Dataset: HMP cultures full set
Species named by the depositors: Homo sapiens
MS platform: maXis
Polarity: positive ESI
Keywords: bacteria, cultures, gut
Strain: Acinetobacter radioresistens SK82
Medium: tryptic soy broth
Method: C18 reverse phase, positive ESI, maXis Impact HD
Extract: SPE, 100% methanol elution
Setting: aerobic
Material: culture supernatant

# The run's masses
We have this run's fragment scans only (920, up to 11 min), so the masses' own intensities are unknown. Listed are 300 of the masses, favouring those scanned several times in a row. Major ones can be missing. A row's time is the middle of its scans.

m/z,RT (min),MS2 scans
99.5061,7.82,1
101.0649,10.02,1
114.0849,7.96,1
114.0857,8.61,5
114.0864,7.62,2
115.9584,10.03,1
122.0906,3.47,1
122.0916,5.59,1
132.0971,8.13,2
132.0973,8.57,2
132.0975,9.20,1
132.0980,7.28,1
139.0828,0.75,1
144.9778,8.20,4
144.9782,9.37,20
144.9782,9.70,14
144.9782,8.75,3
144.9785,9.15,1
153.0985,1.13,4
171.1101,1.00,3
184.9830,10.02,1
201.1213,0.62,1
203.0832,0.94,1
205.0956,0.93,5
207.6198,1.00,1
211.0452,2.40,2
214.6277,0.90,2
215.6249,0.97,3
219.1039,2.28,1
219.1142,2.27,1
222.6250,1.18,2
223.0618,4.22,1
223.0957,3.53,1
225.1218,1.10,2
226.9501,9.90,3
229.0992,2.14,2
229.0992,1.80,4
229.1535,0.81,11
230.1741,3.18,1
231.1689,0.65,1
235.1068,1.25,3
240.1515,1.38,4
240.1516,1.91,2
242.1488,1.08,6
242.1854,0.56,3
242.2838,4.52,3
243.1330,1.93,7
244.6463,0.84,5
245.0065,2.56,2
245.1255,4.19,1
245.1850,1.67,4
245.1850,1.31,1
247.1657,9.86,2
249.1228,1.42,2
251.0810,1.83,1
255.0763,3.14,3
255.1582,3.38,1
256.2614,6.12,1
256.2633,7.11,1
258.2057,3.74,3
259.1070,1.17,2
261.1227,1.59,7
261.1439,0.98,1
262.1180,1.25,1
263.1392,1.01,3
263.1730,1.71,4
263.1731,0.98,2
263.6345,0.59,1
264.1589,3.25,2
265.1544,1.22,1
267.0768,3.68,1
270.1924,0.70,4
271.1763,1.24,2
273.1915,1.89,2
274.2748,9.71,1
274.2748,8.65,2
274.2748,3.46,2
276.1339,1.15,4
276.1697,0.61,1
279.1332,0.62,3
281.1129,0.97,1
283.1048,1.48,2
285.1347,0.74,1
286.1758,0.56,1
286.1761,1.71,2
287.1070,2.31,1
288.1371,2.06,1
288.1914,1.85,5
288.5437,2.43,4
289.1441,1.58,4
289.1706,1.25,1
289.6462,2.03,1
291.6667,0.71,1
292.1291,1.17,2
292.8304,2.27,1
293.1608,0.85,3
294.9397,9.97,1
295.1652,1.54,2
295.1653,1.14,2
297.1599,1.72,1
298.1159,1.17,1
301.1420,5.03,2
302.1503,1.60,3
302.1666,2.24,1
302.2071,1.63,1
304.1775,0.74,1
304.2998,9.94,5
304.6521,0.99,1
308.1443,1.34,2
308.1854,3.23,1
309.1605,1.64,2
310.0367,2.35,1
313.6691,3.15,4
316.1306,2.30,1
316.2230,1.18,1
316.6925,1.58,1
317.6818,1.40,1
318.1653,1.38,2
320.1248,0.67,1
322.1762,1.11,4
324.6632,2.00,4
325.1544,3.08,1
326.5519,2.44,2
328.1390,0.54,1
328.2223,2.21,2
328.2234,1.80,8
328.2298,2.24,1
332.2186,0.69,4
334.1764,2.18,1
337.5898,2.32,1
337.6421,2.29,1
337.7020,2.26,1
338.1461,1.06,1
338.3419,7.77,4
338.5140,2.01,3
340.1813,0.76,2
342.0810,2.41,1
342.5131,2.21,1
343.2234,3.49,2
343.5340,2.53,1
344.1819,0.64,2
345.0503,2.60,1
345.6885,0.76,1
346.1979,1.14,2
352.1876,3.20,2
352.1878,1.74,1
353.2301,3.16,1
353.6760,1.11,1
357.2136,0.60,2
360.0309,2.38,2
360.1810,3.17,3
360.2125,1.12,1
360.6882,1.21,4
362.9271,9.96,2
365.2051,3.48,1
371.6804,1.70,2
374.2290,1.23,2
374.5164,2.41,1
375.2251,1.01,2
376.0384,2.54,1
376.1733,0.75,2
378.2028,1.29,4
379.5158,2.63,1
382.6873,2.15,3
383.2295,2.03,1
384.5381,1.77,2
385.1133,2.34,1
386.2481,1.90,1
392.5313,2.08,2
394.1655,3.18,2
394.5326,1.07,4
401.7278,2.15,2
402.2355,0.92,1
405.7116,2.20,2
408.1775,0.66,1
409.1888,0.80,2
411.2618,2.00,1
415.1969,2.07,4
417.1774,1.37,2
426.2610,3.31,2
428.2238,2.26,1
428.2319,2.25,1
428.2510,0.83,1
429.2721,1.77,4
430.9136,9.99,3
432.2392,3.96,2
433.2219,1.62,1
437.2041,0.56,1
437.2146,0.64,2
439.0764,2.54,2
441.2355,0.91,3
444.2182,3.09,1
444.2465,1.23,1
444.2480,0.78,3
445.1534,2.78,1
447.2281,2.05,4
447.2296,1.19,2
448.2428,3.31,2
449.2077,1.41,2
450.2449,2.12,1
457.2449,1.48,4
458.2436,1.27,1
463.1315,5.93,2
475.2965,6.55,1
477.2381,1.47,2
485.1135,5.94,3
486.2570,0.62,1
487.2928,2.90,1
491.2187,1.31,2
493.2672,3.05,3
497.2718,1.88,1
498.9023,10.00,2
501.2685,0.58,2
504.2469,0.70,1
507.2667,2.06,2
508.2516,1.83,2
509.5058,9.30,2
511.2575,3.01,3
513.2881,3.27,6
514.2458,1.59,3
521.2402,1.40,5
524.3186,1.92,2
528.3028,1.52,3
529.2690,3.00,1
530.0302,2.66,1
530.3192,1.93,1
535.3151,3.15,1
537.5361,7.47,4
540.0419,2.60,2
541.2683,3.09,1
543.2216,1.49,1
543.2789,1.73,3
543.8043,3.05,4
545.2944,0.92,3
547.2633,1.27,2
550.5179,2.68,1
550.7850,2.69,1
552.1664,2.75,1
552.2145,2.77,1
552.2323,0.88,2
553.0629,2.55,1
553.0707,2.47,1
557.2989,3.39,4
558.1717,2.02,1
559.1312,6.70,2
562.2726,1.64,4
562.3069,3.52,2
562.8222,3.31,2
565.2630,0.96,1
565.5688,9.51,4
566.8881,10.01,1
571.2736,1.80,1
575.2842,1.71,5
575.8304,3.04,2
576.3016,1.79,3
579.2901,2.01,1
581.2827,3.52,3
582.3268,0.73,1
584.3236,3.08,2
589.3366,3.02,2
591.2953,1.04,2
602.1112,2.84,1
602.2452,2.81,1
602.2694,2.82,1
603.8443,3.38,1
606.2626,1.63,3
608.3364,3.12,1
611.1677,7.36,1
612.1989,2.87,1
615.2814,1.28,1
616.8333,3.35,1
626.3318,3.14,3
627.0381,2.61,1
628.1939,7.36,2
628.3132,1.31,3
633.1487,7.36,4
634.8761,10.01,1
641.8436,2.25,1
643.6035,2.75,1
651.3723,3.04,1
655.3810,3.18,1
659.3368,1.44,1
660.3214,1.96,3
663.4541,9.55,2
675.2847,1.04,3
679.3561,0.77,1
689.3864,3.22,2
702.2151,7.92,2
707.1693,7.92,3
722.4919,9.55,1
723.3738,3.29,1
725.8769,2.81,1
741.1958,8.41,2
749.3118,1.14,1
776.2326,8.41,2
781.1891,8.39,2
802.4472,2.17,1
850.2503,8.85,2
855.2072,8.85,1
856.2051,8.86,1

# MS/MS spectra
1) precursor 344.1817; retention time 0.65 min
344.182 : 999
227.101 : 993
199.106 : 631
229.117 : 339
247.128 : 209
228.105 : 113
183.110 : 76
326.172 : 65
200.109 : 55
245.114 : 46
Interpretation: [M+H]+ of C15H25N3O6; a weak lead is Pro-Glu-Val, CC(C)C(NC(=O)C(CCC(=O)O)NC(=O)C1CCCN1)C(=O)O or something close to it. Class: Carboxylic acids and derivatives.
Assigned peaks: 344.182 C15H26N3O6+ precursor | 326.172 C15H24N3O5+ | 247.128 C10H19N2O5+ | 245.114 C10H17N2O5+ | 229.117 C10H17N2O4+ | 227.101 C10H15N2O4+ | 199.106 C9H15N2O3+

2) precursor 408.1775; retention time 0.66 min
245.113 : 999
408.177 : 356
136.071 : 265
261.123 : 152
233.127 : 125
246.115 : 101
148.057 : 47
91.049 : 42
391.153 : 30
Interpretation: [M+H]+ of C19H25N3O7; probably Tyr-Pro-Glu, NC(Cc1ccc(O)cc1)C(=O)N1CCCC1C(=O)NC(CCC(=O)O)C(=O)O or a near isomer. Class: Polypeptides.
Assigned peaks: 408.177 C19H26N3O7+ precursor | 261.123 C14H17N2O3+ | 245.113 C10H17N2O5+ | 233.127 C13H17N2O2+ | 136.071 C3H10N3O3+ | 91.049 C2H7N2O2+

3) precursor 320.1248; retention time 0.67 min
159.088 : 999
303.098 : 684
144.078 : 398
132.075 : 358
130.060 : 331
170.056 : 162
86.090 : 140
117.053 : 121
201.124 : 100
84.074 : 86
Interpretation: [M+H]+ of C15H17N3O5; a weak lead is Tryptophyl-Aspartate, NC(Cc1c[nH]c2ccccc12)C(=O)NC(CC(=O)O)C(=O)O or something close to it. Class: Carboxylic acids and derivatives.
Assigned peaks: 303.098 C15H15N2O5+ | 170.056 C6H8N3O3+ | 132.075 C4H10N3O2+ | 130.060 C4H8N3O2+

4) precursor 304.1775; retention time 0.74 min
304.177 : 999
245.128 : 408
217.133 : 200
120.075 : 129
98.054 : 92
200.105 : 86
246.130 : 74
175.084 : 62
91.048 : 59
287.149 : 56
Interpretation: [M+H]+ of C15H21N5O2; probably N=C(N)NCCCC1NC(=O)C(Cc2ccccc2)NC1=O or a near isomer. Class: Carboxylic acids and derivatives.
Assigned peaks: 304.177 C15H22N5O2+ precursor | 287.149 C15H19N4O2+ | 245.128 C14H17N2O2+ | 217.133 C13H17N2O+ | 175.084 C8H9N5+• | 120.075 C3H10N3O2+

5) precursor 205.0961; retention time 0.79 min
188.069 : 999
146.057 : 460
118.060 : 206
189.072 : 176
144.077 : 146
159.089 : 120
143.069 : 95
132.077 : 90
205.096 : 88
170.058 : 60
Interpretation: Tryptophan, C11H12N2O2, [M+H]+, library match (level 2). SMILES NC(Cc1c[nH]c2ccccc12)C(=O)O Could also be O=C(O)CNCc1c[nH]c2ccccc12. Compound class: Indoles and derivatives.
Assigned peaks: 205.096 C11H13N2O2+ precursor | 188.069 C11H10NO2+

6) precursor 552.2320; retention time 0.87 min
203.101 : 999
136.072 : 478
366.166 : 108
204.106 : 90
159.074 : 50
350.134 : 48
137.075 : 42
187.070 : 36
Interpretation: [M+H]+ of C24H33N5O10; a weak lead is CC(NC(=O)C(N)CC(=O)O)C(=O)NC(Cc1ccc(O)cc1)C(=O)N1CCCC1C(=O)NC(CO)C(=O)O or something close to it. Class: Polypeptides.
Assigned peaks: 366.166 C17H24N3O6+ | 350.134 C16H20N3O6+ | 203.101 C8H15N2O4+ | 136.072 C3H10N3O3+

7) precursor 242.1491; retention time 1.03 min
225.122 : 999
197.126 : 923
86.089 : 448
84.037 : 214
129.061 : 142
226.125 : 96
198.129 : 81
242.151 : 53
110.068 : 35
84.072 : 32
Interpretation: Ion C11H20N3O3+, likely [M+H]+ of C11H19N3O3; structure open. This scan alone may not settle the call.
Assigned peaks: 242.151 C11H20N3O3+ precursor | 225.122 C11H17N2O3+ | 197.126 C10H17N2O2+
Structure candidates for C11H19N3O3 [M+H]+, most likely first: CC(C)CC1NC(=O)C(CCC(N)=O)NC1=O: 0.05 | CCC(C)C(NC(=O)C1CCC(=O)N1)C(N)=O (in silico): 0.03 | CC(C)CC(NC(=O)C1CCC(=O)N1)C(N)=O: 0.03 | none of these: 0.89

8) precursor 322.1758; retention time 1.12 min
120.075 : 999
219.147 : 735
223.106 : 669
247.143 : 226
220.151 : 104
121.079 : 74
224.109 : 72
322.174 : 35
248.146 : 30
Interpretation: [M+H]+ of C16H23N3O4; probably Val-Phe-Gly, CC(C)C(N)C(=O)NC(Cc1ccccc1)C(=O)NCC(=O)O or a near isomer. Class: Polypeptides.
Assigned peaks: 247.143 C14H19N2O2+ | 223.106 C11H15N2O3+ | 219.147 C13H19N2O+ | 120.075 C3H10N3O2+

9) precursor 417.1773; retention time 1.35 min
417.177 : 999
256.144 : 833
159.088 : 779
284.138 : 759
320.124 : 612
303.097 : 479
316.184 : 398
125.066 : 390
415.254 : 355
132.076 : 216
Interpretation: [M+H]+ of C20H24N4O6; probably O=C(O)CC(NC(=O)C(Cc1c[nH]c2ccccc12)NC(=O)C1CCCN1)C(=O)O or a near isomer.
Assigned peaks: 417.177 C20H25N4O6+ precursor | 320.124 C15H18N3O5+ | 303.097 C15H15N2O5+ | 284.138 C16H18N3O2+ | 256.144 C15H18N3O+ | 159.088 C5H11N4O2+ | 132.076 C4H10N3O2+

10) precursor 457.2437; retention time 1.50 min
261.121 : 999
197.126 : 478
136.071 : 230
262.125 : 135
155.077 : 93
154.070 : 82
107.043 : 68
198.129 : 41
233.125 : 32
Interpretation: [M+H]+ of C24H32N4O5; a weak lead is Mabetailiamide, CC(C)C1NC(=O)C2CCCN2C(=O)C(Cc2ccc(O)cc2)NC(=O)C2CCCN2C1=O or something close to it.
Assigned peaks: 261.121 C14H17N2O3+ | 154.070 C4H12NO5+ | 136.071 C3H10N3O3+

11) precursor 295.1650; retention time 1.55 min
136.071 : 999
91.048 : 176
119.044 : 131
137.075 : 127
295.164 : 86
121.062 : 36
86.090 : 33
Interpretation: [M+H]+ of C15H22N2O4; probably H-Tyr-Leu-OH, CC(C)CC(NC(=O)C(N)Cc1ccc(O)cc1)C(=O)O or a near isomer. Class: Carboxylic acids and derivatives. This scan alone may not settle the call.
Assigned peaks: 295.164 C15H23N2O4+ precursor | 119.044 C3H7N2O3+
Structure candidates for C15H22N2O4 [M+H]+, most likely first: H-Tyr-Leu-OH, CC(C)CC(NC(=O)C(N)Cc1ccc(O)cc1)C(=O)O: 0.14 | H-Tyr-Ile-OH, CCC(C)C(NC(=O)C(N)Cc1ccc(O)cc1)C(=O)O: 0.11 | none of these: 0.75

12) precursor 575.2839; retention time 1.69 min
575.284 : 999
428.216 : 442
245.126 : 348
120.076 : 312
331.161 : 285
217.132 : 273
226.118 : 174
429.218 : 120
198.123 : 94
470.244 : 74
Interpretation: [M+H]+ of C27H38N6O8; probably NC(=O)CCC(NC(=O)C1CCCN1C(=O)C1CCCN1C(=O)C(N)Cc1ccccc1)C(=O)NC(CO)C(=O)O or a near isomer. Class: Polypeptides.
Assigned peaks: 575.284 C27H39N6O8+ precursor | 470.244 C20H34N6O7+• | 331.161 C13H23N4O6+ | 226.118 C10H16N3O3+ | 217.132 C13H17N2O+ | 198.123 C9H16N3O2+ | 120.076 C3H10N3O2+

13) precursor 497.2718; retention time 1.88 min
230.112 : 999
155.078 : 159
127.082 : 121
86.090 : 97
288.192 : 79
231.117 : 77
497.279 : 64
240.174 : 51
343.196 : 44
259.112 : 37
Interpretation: [M+H]+ of C22H36N6O7; a weak lead is CCC(C)C(NC(=O)C1CCCN1C(=O)CN)C(=O)N1CCCC1C(=O)NC(CC(N)=O)C(=O)O or something close to it. Class: Polypeptides.
Assigned peaks: 343.196 C15H27N4O5+ | 288.192 C13H26N3O4+ | 240.174 C17H22N+ | 230.112 C9H16N3O4+

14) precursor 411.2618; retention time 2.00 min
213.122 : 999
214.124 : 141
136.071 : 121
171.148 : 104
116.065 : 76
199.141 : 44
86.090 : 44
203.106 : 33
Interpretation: [M+H]+ of C20H34N4O5; probably CC(C)C(N)C(=O)NC(C(=O)N1CCCC1C(=O)N1CCCC1C(=O)O)C(C)C or a near isomer. Class: Polypeptides.
Assigned peaks: 213.122 C10H17N2O3+ | 171.148 C9H19N2O+ | 136.071 C3H10N3O3+

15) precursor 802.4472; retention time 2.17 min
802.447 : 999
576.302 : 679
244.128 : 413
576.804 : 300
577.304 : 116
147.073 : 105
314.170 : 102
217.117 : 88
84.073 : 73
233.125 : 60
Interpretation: [M+H]+ of C38H59N9O10; a weak lead is CC(NC(=O)C(N)CCCCN)C(=O)NC(C(=O)N1CCCC1C(=O)NC(Cc1ccc(O)cc1)C(=O)N1CCCC1C(=O)NC(CCC(N)=O)C(=O)O)C(C)C or something close to it. Class: Carboxylic acids and derivatives. This scan alone may not settle the call.
Assigned peaks: 802.447 C38H60N9O10+ precursor | 217.117 C9H17N2O4+

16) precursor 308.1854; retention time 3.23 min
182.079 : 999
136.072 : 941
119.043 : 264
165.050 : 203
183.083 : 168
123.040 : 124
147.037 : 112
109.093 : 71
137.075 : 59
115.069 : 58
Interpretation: [M+H]+ of C17H25NO4; probably Tyr-C8:0, CCCCCCCC(=O)NC(Cc1ccc(O)cc1)C(=O)O or a near isomer. This scan alone may not settle the call.
Assigned peaks: 182.079 C9H12NO3+
Structure candidates for C17H25NO4 [M+H]+, most likely first: Tyr-C8:0, CCCCCCCC(=O)NC(Cc1ccc(O)cc1)C(=O)O: 0.38 | none of these: 0.62

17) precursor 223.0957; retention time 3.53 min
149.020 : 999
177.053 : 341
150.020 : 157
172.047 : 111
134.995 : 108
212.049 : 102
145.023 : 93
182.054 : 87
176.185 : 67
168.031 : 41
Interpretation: [M+H]+ of C12H14O4; best candidate, uncertain: Diethyl phthalate, CCOC(=O)c1ccccc1C(=O)OCC. Much of the strong signal is not assigned to this ion.

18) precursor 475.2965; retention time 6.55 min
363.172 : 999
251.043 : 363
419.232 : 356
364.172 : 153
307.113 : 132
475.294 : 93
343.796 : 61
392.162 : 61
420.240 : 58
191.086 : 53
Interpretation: [M+H]+ of C28H43O4P; best candidate, uncertain: bis(2,4-ditert-butylphenyl) hydrogen phosphate, CC(C)(C)c1ccc(OP(=O)(O)Oc2ccc(C(C)(C)C)cc2C(C)(C)C)c(C(C)(C)C)c1. This scan alone may not settle the call.
Assigned peaks: 475.294 C28H44O4P+ precursor | 419.232 C24H36O4P+ | 363.172 C20H28O4P+ | 191.086 C15H11+
Structure candidates for C28H43O4P [M+H]+, most likely first: bis(2,4-ditert-butylphenyl) hydrogen phosphate, CC(C)(C)c1ccc(OP(=O)(O)Oc2ccc(C(C)(C)C)cc2C(C)(C)C)c(C(C)(C)C)c1: 0.53 | bis(3,5-ditert-butylphenyl) hydrogen phosphate, CC(C)(C)c1cc(OP(=O)(O)Oc2cc(C(C)(C)C)cc(C(C)(C)C)c2)cc(C(C)(C)C)c1: 0.03 | none of these: 0.44

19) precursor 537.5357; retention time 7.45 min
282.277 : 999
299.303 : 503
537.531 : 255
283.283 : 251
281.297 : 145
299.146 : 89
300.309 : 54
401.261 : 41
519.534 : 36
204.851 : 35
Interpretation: [M+H]+ of C34H68N2O2; a weak lead is N-[2-(hexadecanoylamino)ethyl]hexadecanamide, CCCCCCCCCCCCCCCC(=O)NCCNC(=O)CCCCCCCCCCCCCCC or something close to it. This scan alone may not settle the call.
Assigned peaks: 537.531 C34H69N2O2+ precursor | 299.303 C18H39N2O+ | 282.277 C18H36NO+

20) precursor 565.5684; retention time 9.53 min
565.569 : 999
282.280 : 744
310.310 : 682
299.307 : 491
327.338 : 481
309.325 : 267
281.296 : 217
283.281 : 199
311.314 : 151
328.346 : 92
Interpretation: [M+H]+ of C36H72N2O2; probably N-[2-(hexadecanoylamino)ethyl]octadecanamide, CCCCCCCCCCCCCCCCCC(=O)NCCNC(=O)CCCCCCCCCCCCCCC or a near isomer.
Assigned peaks: 565.569 C36H73N2O2+ precursor | 327.338 C20H43N2O+ | 310.310 C20H40NO+ | 309.325 C20H41N2+ | 299.307 C18H39N2O+ | 282.280 C18H36NO+ | 281.296 C18H37N2+

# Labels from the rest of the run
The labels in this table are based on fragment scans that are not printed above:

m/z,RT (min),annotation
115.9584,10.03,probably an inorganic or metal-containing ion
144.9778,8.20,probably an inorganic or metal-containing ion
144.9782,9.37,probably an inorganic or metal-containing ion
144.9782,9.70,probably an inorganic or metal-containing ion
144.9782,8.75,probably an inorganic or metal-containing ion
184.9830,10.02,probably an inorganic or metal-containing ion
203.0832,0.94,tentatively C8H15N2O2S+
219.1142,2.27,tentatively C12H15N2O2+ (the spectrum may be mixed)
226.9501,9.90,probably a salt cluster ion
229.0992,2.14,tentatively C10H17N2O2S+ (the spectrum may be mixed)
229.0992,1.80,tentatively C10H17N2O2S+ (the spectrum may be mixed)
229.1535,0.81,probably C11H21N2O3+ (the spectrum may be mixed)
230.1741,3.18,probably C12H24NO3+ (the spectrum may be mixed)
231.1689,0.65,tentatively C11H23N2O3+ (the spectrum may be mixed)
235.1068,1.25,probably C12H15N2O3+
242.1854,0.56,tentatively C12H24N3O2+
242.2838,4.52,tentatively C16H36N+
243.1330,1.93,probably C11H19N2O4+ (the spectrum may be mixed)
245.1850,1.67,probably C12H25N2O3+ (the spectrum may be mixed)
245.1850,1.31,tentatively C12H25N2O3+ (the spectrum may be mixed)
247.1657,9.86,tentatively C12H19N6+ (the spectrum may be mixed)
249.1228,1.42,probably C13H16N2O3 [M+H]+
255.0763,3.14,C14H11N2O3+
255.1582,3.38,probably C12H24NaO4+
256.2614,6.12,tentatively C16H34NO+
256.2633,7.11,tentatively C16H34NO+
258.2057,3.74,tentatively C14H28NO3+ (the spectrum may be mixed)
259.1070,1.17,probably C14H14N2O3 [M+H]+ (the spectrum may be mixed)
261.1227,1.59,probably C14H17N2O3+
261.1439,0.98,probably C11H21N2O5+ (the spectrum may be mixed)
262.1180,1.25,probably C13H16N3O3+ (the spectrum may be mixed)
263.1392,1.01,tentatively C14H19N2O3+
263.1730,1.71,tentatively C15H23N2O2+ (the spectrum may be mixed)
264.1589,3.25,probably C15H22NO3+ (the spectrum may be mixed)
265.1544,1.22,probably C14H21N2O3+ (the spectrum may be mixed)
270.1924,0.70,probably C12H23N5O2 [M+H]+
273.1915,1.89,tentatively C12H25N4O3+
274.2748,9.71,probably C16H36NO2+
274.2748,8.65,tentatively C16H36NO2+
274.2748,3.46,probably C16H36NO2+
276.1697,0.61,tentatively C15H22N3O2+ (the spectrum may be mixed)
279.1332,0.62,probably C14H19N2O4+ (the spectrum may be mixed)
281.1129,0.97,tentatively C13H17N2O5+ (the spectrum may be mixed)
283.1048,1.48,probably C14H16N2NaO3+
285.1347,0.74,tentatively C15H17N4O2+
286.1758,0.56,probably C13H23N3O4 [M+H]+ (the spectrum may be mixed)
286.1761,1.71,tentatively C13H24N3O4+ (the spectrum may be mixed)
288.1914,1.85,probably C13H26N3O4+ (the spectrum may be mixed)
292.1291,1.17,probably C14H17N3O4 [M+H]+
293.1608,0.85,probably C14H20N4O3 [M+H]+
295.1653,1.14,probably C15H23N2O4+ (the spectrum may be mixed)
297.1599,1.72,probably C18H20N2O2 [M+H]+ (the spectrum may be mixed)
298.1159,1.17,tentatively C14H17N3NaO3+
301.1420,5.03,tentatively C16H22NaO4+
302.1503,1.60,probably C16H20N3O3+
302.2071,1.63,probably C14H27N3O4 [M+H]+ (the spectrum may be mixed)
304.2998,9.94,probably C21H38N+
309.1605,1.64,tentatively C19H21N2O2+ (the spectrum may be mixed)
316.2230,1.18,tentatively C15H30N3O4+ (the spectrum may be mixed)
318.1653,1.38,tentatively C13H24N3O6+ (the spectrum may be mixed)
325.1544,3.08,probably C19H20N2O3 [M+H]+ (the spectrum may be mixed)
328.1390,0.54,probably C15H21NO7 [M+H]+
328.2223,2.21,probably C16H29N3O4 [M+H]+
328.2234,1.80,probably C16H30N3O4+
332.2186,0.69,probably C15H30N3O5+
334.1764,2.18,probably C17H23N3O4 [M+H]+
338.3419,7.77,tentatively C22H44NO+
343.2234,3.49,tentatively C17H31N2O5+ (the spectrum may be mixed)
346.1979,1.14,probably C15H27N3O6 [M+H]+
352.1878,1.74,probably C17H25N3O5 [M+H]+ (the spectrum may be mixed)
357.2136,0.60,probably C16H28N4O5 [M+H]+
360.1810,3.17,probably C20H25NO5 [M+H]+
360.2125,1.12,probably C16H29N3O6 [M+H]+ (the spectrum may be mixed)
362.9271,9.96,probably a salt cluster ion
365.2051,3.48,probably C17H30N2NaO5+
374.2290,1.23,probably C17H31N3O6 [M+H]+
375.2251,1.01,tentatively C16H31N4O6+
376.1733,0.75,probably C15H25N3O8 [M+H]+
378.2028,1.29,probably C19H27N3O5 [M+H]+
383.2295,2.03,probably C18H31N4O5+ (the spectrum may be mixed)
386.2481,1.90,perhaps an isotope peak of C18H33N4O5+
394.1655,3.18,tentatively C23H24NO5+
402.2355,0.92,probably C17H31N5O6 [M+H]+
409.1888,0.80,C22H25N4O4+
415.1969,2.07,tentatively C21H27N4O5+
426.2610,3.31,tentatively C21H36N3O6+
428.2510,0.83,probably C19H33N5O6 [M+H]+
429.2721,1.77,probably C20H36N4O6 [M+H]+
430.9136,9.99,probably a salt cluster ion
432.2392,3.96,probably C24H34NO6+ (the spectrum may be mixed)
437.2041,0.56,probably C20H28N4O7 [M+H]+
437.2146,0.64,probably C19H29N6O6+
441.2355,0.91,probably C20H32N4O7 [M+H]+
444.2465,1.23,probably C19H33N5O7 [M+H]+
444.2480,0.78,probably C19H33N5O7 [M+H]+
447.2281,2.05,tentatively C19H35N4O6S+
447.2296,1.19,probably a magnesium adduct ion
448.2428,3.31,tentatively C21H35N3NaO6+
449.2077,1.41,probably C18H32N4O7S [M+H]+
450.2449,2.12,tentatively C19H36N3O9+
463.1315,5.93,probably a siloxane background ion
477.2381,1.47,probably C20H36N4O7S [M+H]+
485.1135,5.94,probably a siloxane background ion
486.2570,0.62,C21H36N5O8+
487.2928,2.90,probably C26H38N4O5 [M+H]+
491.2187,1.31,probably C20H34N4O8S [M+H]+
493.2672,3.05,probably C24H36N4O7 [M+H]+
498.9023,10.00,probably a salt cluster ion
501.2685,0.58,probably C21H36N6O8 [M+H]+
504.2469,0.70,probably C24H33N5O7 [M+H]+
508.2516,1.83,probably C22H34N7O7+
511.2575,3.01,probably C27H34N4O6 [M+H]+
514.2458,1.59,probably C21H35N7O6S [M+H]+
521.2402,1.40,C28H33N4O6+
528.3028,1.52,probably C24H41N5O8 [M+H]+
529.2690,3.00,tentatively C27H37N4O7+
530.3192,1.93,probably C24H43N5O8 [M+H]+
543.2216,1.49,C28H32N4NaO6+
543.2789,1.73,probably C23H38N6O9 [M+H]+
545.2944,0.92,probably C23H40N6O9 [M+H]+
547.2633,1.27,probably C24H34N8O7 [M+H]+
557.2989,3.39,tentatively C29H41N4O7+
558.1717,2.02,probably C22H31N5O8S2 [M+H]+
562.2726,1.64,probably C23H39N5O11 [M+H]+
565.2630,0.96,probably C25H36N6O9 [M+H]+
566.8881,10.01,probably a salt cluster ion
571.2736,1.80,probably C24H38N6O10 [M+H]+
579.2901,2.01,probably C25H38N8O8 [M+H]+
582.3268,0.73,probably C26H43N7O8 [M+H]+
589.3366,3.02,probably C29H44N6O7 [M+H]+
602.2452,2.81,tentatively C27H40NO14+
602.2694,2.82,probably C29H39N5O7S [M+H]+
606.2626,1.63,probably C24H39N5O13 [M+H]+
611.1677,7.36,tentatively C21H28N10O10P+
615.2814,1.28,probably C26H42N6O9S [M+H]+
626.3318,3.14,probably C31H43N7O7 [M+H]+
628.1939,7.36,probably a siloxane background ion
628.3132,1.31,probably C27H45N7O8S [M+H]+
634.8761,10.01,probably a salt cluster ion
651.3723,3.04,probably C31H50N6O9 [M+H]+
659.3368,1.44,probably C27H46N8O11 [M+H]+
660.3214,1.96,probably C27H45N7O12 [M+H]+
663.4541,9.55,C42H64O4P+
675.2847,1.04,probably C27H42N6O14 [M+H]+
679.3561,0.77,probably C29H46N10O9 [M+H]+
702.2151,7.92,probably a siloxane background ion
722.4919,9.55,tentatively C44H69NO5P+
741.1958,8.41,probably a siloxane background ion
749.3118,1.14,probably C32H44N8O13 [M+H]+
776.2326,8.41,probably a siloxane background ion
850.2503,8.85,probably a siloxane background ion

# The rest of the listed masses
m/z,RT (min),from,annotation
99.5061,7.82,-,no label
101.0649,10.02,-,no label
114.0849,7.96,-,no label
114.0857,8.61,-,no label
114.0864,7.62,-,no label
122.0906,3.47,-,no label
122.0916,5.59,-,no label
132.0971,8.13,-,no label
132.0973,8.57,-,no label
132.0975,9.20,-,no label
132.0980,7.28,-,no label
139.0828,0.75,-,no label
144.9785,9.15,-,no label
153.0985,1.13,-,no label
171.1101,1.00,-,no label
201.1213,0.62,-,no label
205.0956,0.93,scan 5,"putatively Tryptophan or an isomer, C11H12N2O2 [M+H]+"
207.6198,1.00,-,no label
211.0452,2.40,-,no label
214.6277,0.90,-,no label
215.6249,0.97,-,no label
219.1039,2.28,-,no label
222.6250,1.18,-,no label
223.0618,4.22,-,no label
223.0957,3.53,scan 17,"tentatively Diethyl phthalate, C12H14O4 [M+H]+ (the spectrum may be mixed), usually a lab contaminant"
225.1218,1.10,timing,probably [M+H-NH3]+ of the molecule that gives 242.1488 (C11H19N3O3)
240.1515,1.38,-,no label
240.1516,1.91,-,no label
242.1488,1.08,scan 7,probably C11H19N3O3 [M+H]+
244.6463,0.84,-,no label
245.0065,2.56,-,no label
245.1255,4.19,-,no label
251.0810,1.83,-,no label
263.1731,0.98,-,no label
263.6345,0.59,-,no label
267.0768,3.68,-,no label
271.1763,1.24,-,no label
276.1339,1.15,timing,probably [M+NH4]+ of the molecule that gives 259.1070 (C14H14N2O3)
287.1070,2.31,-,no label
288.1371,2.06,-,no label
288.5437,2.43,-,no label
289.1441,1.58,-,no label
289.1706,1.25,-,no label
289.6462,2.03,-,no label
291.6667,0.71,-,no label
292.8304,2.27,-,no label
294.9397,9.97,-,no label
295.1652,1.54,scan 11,"likely H-Tyr-Leu-OH or an isomer, C15H22N2O4 [M+H]+"
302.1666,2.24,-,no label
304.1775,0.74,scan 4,"likely N=C(N)NCCCC1NC(=O)C(Cc2ccccc2)NC1=O or an isomer, C15H21N5O2 [M+H]+"
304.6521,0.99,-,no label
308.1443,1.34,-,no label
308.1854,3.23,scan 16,"likely Tyr-C8:0 or an isomer, C17H25NO4 [M+H]+"
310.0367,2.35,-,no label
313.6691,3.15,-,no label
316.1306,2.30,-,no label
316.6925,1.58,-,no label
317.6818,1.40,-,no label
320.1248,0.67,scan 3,"tentatively Tryptophyl-Aspartate or an isomer, C15H17N3O5 [M+H]+"
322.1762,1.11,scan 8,"likely Val-Phe-Gly or an isomer, C16H23N3O4 [M+H]+"
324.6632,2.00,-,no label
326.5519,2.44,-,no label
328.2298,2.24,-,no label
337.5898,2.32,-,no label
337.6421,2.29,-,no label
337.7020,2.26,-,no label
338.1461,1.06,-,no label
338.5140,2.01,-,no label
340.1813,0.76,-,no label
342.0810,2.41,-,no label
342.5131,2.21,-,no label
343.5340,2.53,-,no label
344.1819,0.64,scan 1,"tentatively Pro-Glu-Val or an isomer, C15H25N3O6 [M+H]+"
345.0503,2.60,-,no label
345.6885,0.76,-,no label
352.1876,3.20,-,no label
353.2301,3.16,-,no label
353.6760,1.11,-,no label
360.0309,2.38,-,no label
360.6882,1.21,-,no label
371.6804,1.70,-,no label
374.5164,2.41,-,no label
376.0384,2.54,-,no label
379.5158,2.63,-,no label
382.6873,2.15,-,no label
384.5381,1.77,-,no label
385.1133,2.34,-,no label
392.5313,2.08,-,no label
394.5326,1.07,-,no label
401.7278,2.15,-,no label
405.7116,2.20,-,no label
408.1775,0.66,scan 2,"likely Tyr-Pro-Glu or an isomer, C19H25N3O7 [M+H]+"
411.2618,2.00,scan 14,"likely CC(C)C(N)C(=O)NC(C(=O)N1CCCC1C(=O)N1CCCC1C(=O)O)C(C)C or an isomer, C20H34N4O5 [M+H]+"
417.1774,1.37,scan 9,"likely O=C(O)CC(NC(=O)C(Cc1c[nH]c2ccccc12)NC(=O)C1CCCN1)C(=O)O or an isomer, C20H24N4O6 [M+H]+"
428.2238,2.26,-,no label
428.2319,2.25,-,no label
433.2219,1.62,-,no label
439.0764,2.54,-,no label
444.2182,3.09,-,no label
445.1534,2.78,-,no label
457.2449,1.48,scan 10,"tentatively Mabetailiamide or an isomer, C24H32N4O5 [M+H]+"
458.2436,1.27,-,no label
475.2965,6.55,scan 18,"tentatively bis(2,4-ditert-butylphenyl) hydrogen phosphate, C28H43O4P [M+H]+, usually a lab contaminant"
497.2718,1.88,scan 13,"tentatively CCC(C)C(NC(=O)C1CCCN1C(=O)CN)C(=O)N1CCCC1C(=O)NC(CC(N)=O)C(=O)O or an isomer, C22H36N6O7 [M+H]+"
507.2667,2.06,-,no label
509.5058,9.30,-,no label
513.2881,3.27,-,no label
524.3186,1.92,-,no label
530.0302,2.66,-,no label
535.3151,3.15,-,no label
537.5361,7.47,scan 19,"tentatively N-[2-(hexadecanoylamino)ethyl]hexadecanamide or an isomer, C34H68N2O2 [M+H]+, usually a lab contaminant"
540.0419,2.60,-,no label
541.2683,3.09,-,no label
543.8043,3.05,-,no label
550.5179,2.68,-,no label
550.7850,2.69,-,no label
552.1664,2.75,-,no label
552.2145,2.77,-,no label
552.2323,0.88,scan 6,"tentatively CC(NC(=O)C(N)CC(=O)O)C(=O)NC(Cc1ccc(O)cc1)C(=O)N1CCCC1C(=O)NC(CO)C(=O)O or an isomer, C24H33N5O10 [M+H]+"
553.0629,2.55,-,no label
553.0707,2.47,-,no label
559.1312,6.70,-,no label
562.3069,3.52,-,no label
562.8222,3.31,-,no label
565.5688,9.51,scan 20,"likely N-[2-(hexadecanoylamino)ethyl]octadecanamide or an isomer, C36H72N2O2 [M+H]+, usually a lab contaminant"
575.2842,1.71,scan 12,"likely NC(=O)CCC(NC(=O)C1CCCN1C(=O)C1CCCN1C(=O)C(N)Cc1ccccc1)C(=O)NC(CO)C(=O)O or an isomer, C27H38N6O8 [M+H]+"
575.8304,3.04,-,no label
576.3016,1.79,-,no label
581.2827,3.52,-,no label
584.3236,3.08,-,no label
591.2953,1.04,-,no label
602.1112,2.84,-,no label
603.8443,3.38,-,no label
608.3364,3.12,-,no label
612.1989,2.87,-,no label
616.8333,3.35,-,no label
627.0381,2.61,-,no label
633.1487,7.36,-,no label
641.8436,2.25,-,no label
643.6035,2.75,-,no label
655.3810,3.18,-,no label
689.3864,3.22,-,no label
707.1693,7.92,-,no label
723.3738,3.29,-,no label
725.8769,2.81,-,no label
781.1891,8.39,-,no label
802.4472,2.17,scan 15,"tentatively CC(NC(=O)C(N)CCCCN)C(=O)NC(C(=O)N1CCCC1C(=O)NC(Cc1ccc(O)cc1)C(=O)N1CCCC1C(=O)NC(CCC(N)=O)C(=O)O)C(C)C or an isomer, C38H59N9O10 [M+H]+"
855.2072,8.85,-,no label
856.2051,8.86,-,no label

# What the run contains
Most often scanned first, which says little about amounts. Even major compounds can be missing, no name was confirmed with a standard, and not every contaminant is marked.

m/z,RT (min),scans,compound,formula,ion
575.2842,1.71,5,likely NC(=O)CCC(NC(=O)C1CCCN1C(=O)C1CCCN1C(=O)C(N)Cc1ccccc1)C(=O)NC(CO)C(=O)O or an isomer,C27H38N6O8,[M+H]+
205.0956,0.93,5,putatively Tryptophan or an isomer,C11H12N2O2,[M+H]+
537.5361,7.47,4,"tentatively N-[2-(hexadecanoylamino)ethyl]hexadecanamide or an isomer, usually a lab contaminant",C34H68N2O2,[M+H]+
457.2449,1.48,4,tentatively Mabetailiamide or an isomer,C24H32N4O5,[M+H]+
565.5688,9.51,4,"likely N-[2-(hexadecanoylamino)ethyl]octadecanamide or an isomer, usually a lab contaminant",C36H72N2O2,[M+H]+
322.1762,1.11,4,likely Val-Phe-Gly or an isomer,C16H23N3O4,[M+H]+
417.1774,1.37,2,likely O=C(O)CC(NC(=O)C(Cc1c[nH]c2ccccc12)NC(=O)C1CCCN1)C(=O)O or an isomer,C20H24N4O6,[M+H]+
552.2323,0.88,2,tentatively CC(NC(=O)C(N)CC(=O)O)C(=O)NC(Cc1ccc(O)cc1)C(=O)N1CCCC1C(=O)NC(CO)C(=O)O or an isomer,C24H33N5O10,[M+H]+
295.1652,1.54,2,likely H-Tyr-Leu-OH or an isomer,C15H22N2O4,[M+H]+
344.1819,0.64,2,tentatively Pro-Glu-Val or an isomer,C15H25N3O6,[M+H]+
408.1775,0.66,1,likely Tyr-Pro-Glu or an isomer,C19H25N3O7,[M+H]+
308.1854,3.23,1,likely Tyr-C8:0 or an isomer,C17H25NO4,[M+H]+
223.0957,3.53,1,"tentatively Diethyl phthalate (the spectrum may be mixed), usually a lab contaminant",C12H14O4,[M+H]+
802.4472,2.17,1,tentatively CC(NC(=O)C(N)CCCCN)C(=O)NC(C(=O)N1CCCC1C(=O)NC(Cc1ccc(O)cc1)C(=O)N1CCCC1C(=O)NC(CCC(N)=O)C(=O)O)C(C)C or an isomer,C38H59N9O10,[M+H]+
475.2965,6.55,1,"tentatively bis(2,4-ditert-butylphenyl) hydrogen phosphate, usually a lab contaminant",C28H43O4P,[M+H]+
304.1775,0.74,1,likely N=C(N)NCCCC1NC(=O)C(Cc2ccccc2)NC1=O or an isomer,C15H21N5O2,[M+H]+
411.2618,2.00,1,likely CC(C)C(N)C(=O)NC(C(=O)N1CCCC1C(=O)N1CCCC1C(=O)O)C(C)C or an isomer,C20H34N4O5,[M+H]+
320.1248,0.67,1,tentatively Tryptophyl-Aspartate or an isomer,C15H17N3O5,[M+H]+
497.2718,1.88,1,tentatively CCC(C)C(NC(=O)C1CCCN1C(=O)CN)C(=O)N1CCCC1C(=O)NC(CC(N)=O)C(=O)O or an isomer,C22H36N6O7,[M+H]+